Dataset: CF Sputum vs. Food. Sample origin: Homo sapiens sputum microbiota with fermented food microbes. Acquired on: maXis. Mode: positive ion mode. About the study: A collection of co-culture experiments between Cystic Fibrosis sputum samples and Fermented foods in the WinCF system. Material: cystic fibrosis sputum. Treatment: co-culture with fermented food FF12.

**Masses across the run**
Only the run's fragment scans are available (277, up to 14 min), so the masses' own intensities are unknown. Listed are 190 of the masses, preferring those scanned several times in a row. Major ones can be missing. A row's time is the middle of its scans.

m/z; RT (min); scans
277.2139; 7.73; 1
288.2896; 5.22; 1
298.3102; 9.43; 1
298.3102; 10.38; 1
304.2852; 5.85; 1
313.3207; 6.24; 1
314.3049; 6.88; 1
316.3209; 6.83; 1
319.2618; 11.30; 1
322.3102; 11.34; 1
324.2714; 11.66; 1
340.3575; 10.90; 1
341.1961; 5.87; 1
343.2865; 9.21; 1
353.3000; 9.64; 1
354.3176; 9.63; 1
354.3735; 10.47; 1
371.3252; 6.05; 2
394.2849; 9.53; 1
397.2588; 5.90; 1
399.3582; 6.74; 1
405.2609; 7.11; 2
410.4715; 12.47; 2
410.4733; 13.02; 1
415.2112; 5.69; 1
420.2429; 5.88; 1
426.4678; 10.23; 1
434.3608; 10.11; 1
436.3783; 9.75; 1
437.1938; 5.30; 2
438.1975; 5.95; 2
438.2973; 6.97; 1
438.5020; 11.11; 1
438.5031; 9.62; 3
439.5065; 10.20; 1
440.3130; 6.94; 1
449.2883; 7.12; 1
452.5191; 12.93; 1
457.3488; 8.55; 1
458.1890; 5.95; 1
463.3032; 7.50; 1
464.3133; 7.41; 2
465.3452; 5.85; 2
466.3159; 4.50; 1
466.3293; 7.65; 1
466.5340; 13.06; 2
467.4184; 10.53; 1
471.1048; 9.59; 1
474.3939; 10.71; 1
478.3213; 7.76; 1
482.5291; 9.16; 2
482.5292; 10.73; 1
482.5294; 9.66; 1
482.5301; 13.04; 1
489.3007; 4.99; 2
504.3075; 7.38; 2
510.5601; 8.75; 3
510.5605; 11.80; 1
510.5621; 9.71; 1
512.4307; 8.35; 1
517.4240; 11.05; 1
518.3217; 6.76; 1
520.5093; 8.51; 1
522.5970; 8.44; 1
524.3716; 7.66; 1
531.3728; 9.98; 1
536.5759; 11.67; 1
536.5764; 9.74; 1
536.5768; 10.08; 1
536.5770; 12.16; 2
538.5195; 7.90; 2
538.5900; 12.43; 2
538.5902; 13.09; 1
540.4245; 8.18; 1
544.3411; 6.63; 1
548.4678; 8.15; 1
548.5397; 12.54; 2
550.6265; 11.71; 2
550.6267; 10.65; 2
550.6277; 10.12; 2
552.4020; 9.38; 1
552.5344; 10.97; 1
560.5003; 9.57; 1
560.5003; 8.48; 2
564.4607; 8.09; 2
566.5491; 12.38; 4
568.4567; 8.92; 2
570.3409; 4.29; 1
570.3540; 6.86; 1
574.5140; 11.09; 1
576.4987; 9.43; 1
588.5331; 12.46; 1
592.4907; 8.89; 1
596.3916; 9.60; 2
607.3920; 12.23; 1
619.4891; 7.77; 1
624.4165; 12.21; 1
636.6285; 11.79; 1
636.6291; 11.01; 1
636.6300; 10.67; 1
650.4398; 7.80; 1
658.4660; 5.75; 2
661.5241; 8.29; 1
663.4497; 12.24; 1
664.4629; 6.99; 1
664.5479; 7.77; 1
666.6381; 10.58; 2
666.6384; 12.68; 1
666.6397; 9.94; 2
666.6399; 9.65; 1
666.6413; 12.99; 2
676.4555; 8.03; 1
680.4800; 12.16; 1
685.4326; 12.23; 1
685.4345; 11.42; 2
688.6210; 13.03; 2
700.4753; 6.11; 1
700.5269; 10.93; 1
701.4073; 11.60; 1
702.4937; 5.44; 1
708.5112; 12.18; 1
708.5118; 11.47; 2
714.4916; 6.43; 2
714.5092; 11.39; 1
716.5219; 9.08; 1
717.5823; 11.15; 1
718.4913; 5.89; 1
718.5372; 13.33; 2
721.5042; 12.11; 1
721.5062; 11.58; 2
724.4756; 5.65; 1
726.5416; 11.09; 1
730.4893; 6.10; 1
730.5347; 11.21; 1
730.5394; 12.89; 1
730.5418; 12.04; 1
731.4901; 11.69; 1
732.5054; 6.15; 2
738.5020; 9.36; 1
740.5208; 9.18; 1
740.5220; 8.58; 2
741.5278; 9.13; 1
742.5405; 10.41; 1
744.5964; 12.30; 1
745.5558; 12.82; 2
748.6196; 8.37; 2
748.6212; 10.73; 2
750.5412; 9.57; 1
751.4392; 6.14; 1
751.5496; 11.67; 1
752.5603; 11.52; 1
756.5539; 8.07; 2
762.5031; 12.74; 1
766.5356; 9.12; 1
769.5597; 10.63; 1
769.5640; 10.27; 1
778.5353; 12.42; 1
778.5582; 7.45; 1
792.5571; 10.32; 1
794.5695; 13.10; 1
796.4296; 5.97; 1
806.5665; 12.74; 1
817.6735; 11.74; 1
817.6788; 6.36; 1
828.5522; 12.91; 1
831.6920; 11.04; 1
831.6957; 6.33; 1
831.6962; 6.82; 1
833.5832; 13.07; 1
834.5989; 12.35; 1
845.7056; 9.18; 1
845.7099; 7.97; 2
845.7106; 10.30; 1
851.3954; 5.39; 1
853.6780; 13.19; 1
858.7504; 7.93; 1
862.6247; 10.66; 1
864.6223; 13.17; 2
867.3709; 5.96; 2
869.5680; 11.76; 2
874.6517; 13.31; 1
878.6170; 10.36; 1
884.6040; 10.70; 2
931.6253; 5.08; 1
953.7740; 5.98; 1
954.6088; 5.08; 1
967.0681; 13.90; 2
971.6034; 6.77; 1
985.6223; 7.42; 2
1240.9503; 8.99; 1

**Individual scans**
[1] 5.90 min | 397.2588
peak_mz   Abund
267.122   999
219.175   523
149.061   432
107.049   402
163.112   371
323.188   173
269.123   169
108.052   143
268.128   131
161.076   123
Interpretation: [M+H]+ of C22H36O6; best candidate, uncertain: CC(C)(C)c1cc(CCC(=O)OCC(CO)(CO)CO)cc(C(C)(C)C)c1O.
Annotated peaks: m/z 267.122 C14H19O5+; m/z 219.175 C15H23O+; m/z 163.112 C11H15O+; m/z 149.061 C9H9O2+; m/z 107.049 C7H7O+
Possible structures for C22H36O6 [M+H]+ (probability): CC(C)(C)c1cc(CCC(=O)OCC(CO)(CO)CO)cc(C(C)(C)C)c1O: 0.54; not listed: 0.46

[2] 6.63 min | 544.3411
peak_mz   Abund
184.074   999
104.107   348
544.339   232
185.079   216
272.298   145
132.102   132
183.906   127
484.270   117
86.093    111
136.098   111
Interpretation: Level 3: LPC 20:4 | C28H50NO7P | [M+H]+. Double-bond position and branching are not determined.
Annotated peaks: m/z 544.339 C28H51NO7P+ precursor; m/z 132.102 C6H14NO2+; m/z 104.107 C5H14NO+

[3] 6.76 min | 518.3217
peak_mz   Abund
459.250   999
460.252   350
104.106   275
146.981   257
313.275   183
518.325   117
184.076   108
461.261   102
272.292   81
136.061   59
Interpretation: Probably LPC 16:0, C24H50NO7P, as [M+Na]+.
Annotated peaks: m/z 518.325 C24H50NNaO7P+ precursor; m/z 459.250 C21H41NaO7P+; m/z 313.275 C19H37O3+; m/z 146.981 C2H5NaO4P+; m/z 136.061 C4H10NO4+; m/z 104.106 C5H14NO+

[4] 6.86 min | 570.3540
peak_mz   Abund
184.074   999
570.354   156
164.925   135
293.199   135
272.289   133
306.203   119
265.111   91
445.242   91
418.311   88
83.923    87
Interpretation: Tentatively the lipid LPC 22:5 (C30H52NO7P, [M+H]+).
Annotated peaks: m/z 570.354 C30H53NO7P+ precursor; m/z 293.199 C17H27NO3+•

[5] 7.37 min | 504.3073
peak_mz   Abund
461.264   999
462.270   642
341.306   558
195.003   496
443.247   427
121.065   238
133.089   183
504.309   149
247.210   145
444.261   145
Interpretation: Probably LPE 18:0, C23H48NO7P, as [M+Na]+.
Annotated peaks: m/z 504.309 C23H48NNaO7P+ precursor; m/z 461.264 C21H43NaO7P+; m/z 341.306 C21H41O3+; m/z 195.003 C3H9NaO6P+; m/z 133.089 C9H11N+•; m/z 121.065 C8H9O+

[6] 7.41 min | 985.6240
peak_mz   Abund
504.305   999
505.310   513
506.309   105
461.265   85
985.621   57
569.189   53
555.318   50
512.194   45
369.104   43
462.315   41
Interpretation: Elutes with scan 5, and the two masses fit one molecule, C23H48NO7P, as [M+Na]+ there and [2M+Na]+ here. Tentatively the lipid LPE 18:0 (C23H48NO7P, [2M+Na]+). Another ion of the same compound would help confirm this.
Annotated peaks: m/z 985.621 C46H96N2NaO14P2+ precursor; m/z 569.189 C18H39N2O14P2+

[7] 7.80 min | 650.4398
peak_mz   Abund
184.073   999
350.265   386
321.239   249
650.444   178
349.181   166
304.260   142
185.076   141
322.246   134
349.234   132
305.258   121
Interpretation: Tentatively the lipid PC 25:1;O (C33H64NO9P, [M+H]+).
Annotated peaks: m/z 650.444 C33H65NO9P+ precursor; m/z 349.181 C23H25O3+

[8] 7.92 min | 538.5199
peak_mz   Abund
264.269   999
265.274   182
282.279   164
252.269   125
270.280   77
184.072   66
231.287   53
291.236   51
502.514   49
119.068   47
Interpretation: Level 3: Cer 18:1;O2/16:0 | C34H67NO3 | [M+H]+.
Annotated peaks: m/z 282.279 C18H36NO+; m/z 270.280 C17H36NO+; m/z 264.269 C18H34N+; m/z 252.269 C17H34N+

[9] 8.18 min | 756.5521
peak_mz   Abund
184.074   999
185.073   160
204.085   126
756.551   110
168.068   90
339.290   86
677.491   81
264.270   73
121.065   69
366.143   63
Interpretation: Lipid: PC 34:3 (C42H78NO8P, [M+H]+).
Annotated peaks: m/z 756.551 C42H79NO8P+ precursor; m/z 677.491 C40H70O6P+; m/z 339.290 C21H39O3+; m/z 264.270 C18H34N+; m/z 121.065 C8H9O+

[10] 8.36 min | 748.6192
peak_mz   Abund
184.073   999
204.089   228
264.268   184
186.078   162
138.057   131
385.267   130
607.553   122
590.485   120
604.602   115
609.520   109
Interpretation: Level 3: PC O-34:0 | C42H86NO7P | [M+H]+. Sum composition; the individual chains are not resolved.
Annotated peaks: m/z 609.520 C34H74O6P+; m/z 604.602 C40H78NO2+

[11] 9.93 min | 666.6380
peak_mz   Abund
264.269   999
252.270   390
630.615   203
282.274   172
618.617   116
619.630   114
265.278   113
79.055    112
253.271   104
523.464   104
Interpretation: C42H84NO4+; most likely C42H83NO4 as [M+H]+. No structure assigned. Likely class: Sphingolipids.
Annotated peaks: m/z 618.617 C41H80NO2+; m/z 264.269 C18H34N+; m/z 252.270 C17H34N+; m/z 79.055 C6H7+

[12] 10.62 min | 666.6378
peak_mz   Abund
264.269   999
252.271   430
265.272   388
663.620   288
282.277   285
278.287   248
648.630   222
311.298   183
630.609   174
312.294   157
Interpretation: Probably Cer 42:1;O3, C42H83NO4, as [M+H]+.

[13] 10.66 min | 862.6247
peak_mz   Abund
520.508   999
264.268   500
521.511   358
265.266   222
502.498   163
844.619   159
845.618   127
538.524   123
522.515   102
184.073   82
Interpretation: Tentatively the lipid Hex2Cer 34:1;O2 (C46H87NO13, [M+H]+).
Annotated peaks: m/z 844.619 C46H86NO12+; m/z 520.508 C34H66NO2+; m/z 502.498 C34H64NO+; m/z 264.268 C18H34N+

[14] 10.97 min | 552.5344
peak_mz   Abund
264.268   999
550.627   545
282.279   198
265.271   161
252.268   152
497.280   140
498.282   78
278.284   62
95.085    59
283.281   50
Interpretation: The fragments point to ceramide: Cer 18:1;O2/17:0, C35H69NO3, [M+H]+.
Annotated peaks: m/z 282.279 C18H36NO+; m/z 278.284 C19H36N+; m/z 264.268 C18H34N+; m/z 252.268 C17H34N+; m/z 95.085 C7H11+

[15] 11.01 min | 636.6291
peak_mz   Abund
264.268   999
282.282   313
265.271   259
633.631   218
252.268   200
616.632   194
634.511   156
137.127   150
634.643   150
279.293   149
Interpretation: Fragments are those of a ceramide. Mass fits Cer 18:1;O2/23:0, C41H81NO3, as [M+H]+. Double-bond positions are not determined.
Annotated peaks: m/z 264.268 C18H34N+; m/z 252.268 C17H34N+

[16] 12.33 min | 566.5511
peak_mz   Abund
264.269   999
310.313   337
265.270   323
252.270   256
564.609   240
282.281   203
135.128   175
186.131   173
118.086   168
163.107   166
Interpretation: ceramide; Cer 18:1;O2/18:0; C36H71NO3; [M+H]+. Double-bond positions are not determined.
Annotated peaks: m/z 310.313 C20H40NO+; m/z 282.281 C18H36NO+; m/z 264.269 C18H34N+; m/z 118.086 C5H12NO2+

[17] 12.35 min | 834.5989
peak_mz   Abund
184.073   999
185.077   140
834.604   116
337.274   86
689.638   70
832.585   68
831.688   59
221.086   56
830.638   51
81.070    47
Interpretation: [M+H]+ of PC 40:6, C48H84NO8P (rule-based lipid annotation).
Annotated peaks: m/z 834.604 C48H85NO8P+ precursor; m/z 337.274 C21H37O3+; m/z 81.070 C6H9+

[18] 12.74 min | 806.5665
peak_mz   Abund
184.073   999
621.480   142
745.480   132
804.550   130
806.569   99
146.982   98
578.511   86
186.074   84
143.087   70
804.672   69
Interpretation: Probably PC 38:6, C46H80NO8P, as [M+H]+.

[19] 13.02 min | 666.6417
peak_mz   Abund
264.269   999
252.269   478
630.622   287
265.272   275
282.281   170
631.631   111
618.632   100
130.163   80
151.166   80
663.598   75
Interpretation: C42H84NO4+; most likely C42H83NO4 as [M+H]+. No structure assigned. Likely class: Sphingolipids.
Annotated peaks: m/z 630.622 C42H80NO2+; m/z 264.269 C18H34N+; m/z 252.269 C17H34N+

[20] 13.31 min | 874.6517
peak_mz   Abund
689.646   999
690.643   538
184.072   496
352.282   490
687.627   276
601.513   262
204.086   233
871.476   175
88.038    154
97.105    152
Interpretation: PS 42:1, C48H92NO10P, [M+H]+; phosphatidylserine by its class-specific fragments.
Annotated peaks: m/z 690.643 C44H84NO4+; m/z 689.646 C45H85O4+; m/z 687.627 C45H83O4+; m/z 204.086 C8H14NO5+

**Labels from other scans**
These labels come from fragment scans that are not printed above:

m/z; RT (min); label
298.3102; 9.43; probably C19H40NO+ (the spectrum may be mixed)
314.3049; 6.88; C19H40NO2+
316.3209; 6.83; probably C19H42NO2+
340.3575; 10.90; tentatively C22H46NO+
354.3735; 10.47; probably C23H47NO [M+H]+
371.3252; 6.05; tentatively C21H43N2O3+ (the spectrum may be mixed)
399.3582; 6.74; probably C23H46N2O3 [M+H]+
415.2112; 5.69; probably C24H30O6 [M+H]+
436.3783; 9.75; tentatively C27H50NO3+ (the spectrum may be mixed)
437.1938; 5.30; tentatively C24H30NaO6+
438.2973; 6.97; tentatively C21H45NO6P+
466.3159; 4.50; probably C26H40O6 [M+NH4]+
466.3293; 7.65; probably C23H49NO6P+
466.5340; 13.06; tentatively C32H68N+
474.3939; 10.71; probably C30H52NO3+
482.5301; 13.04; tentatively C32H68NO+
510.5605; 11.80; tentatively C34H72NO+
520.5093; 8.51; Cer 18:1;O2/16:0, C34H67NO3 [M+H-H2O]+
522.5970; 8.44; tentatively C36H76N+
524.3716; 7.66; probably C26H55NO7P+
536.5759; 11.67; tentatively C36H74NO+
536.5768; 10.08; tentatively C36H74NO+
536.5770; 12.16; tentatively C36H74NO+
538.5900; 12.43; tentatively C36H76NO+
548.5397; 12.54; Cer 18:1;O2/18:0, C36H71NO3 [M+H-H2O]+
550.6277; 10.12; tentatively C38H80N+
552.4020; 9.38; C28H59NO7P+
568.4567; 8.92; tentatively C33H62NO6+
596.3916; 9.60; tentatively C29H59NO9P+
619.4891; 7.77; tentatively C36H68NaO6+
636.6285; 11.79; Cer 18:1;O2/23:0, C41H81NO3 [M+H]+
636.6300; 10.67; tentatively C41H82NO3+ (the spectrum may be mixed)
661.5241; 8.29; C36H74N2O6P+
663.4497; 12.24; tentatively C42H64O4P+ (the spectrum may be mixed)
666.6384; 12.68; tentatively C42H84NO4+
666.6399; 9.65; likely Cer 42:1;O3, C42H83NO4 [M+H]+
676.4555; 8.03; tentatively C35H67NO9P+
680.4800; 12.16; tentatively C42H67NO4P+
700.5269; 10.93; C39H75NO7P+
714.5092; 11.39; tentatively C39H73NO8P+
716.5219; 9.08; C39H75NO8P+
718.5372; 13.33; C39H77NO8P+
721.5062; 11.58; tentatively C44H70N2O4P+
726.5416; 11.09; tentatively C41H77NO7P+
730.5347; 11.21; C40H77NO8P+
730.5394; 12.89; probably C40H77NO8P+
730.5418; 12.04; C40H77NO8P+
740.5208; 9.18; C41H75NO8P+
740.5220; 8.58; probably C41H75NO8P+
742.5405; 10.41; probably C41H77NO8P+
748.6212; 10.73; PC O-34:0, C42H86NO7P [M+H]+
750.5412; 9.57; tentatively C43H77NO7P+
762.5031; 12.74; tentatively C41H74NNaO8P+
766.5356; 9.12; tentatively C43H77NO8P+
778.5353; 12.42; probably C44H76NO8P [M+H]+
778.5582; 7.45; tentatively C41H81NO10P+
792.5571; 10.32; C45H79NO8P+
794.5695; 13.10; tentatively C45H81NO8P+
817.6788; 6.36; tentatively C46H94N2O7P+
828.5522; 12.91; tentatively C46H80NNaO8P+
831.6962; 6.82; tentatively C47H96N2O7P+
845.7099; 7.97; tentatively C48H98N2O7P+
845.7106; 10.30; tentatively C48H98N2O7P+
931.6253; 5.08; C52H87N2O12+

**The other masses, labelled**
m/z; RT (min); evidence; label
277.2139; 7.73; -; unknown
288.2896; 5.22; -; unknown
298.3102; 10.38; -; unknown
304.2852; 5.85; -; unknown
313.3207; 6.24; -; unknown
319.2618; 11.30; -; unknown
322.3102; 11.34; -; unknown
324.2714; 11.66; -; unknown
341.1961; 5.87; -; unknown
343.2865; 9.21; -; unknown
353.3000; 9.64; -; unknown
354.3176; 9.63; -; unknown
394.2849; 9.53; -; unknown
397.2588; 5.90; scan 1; tentatively CC(C)(C)c1cc(CCC(=O)OCC(CO)(CO)CO)cc(C(C)(C)C)c1O, C22H36O6 [M+H]+, usually a lab contaminant
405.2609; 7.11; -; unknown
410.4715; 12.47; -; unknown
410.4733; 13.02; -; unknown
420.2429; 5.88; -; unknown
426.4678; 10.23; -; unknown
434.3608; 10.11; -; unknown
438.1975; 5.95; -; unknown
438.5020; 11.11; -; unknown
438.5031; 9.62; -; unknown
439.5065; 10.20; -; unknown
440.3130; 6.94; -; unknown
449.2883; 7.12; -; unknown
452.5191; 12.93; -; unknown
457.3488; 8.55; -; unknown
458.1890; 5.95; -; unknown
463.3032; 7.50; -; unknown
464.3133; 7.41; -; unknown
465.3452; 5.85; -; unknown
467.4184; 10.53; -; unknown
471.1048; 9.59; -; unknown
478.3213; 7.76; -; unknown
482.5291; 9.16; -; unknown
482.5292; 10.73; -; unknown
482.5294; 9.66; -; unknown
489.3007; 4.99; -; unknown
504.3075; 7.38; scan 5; likely LPE 18:0, C23H48NO7P [M+Na]+
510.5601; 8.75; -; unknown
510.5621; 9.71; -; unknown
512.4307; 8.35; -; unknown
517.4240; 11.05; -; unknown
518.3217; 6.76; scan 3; likely LPC 16:0, C24H50NO7P [M+Na]+
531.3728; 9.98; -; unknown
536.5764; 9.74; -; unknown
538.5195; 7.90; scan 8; Cer 18:1;O2/16:0, C34H67NO3 [M+H]+
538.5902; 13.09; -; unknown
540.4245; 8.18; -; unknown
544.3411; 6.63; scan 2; LPC 20:4, C28H50NO7P [M+H]+
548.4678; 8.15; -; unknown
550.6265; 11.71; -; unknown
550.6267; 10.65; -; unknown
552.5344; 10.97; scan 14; Cer 18:1;O2/17:0, C35H69NO3 [M+H]+
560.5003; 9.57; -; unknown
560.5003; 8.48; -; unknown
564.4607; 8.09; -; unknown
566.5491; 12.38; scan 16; Cer 18:1;O2/18:0, C36H71NO3 [M+H]+
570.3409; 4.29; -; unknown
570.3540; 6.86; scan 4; tentatively LPC 22:5, C30H52NO7P [M+H]+
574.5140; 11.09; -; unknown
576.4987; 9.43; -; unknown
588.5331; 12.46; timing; probably [M+Na]+ of the molecule that gives 566.5491 (Cer 18:1;O2/18:0)
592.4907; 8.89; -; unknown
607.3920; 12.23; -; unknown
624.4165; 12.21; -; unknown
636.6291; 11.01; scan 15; Cer 18:1;O2/23:0, C41H81NO3 [M+H]+
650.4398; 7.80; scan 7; tentatively PC 25:1;O, C33H64NO9P [M+H]+
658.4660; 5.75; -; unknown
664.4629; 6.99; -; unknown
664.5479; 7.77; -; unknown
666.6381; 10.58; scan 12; likely Cer 42:1;O3, C42H83NO4 [M+H]+
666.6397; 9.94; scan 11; probably C42H83NO4 [M+H]+
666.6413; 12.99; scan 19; probably C42H83NO4 [M+H]+
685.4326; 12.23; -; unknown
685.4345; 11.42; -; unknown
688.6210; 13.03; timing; probably [M+Na]+ of the molecule that gives 666.6413 (C42H83NO4)
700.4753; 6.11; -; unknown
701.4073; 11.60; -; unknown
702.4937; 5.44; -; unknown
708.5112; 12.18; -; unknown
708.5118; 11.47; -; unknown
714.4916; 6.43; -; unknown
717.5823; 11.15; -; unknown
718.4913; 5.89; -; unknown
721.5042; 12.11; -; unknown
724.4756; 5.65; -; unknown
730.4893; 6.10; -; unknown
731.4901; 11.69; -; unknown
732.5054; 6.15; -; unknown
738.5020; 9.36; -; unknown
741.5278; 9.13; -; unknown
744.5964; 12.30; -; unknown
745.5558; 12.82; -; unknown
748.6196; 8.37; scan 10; PC O-34:0, C42H86NO7P [M+H]+
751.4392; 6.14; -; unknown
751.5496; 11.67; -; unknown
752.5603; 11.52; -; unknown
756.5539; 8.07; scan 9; PC 34:3, C42H78NO8P [M+H]+
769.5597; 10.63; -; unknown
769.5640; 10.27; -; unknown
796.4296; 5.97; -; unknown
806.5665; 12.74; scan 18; likely PC 38:6, C46H80NO8P [M+H]+
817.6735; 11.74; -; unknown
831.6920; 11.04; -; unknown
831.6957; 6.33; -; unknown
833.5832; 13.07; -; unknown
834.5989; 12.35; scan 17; PC 40:6, C48H84NO8P [M+H]+
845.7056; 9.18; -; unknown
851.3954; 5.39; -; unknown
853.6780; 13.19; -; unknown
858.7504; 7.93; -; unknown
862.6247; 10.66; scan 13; tentatively Hex2Cer 34:1;O2, C46H87NO13 [M+H]+
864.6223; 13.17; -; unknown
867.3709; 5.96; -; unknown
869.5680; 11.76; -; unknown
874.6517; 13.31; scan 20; PS 42:1, C48H92NO10P [M+H]+
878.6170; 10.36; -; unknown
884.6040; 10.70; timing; probably [M+Na]+ of the molecule that gives 862.6247 (tentatively Hex2Cer 34:1;O2)
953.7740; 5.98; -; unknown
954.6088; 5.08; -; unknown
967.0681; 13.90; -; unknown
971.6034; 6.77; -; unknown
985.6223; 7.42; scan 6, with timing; probably [2M+Na]+ of the molecule that gives 504.3075 (likely LPE 18:0)
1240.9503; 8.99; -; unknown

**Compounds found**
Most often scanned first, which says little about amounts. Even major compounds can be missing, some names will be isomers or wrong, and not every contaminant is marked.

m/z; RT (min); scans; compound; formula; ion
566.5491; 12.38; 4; Cer 18:1;O2/18:0; C36H71NO3; [M+H]+
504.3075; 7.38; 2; likely LPE 18:0; C23H48NO7P; [M+Na]+
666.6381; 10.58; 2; likely Cer 42:1;O3; C42H83NO4; [M+H]+
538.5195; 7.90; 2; Cer 18:1;O2/16:0; C34H67NO3; [M+H]+
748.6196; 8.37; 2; PC O-34:0; C42H86NO7P; [M+H]+
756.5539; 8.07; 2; PC 34:3; C42H78NO8P; [M+H]+
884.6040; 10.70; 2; tentatively Hex2Cer 34:1;O2; C46H87NO13; probably [M+Na]+
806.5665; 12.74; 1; likely PC 38:6; C46H80NO8P; [M+H]+
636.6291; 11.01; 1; Cer 18:1;O2/23:0; C41H81NO3; [M+H]+
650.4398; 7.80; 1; tentatively PC 25:1;O; C33H64NO9P; [M+H]+
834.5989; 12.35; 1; PC 40:6; C48H84NO8P; [M+H]+
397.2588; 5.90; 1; tentatively CC(C)(C)c1cc(CCC(=O)OCC(CO)(CO)CO)cc(C(C)(C)C)c1O, usually a lab contaminant; C22H36O6; [M+H]+
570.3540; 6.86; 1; tentatively LPC 22:5; C30H52NO7P; [M+H]+
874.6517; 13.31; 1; PS 42:1; C48H92NO10P; [M+H]+
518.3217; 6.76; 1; likely LPC 16:0; C24H50NO7P; [M+Na]+
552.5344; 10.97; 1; Cer 18:1;O2/17:0; C35H69NO3; [M+H]+
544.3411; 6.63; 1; LPC 20:4; C28H50NO7P; [M+H]+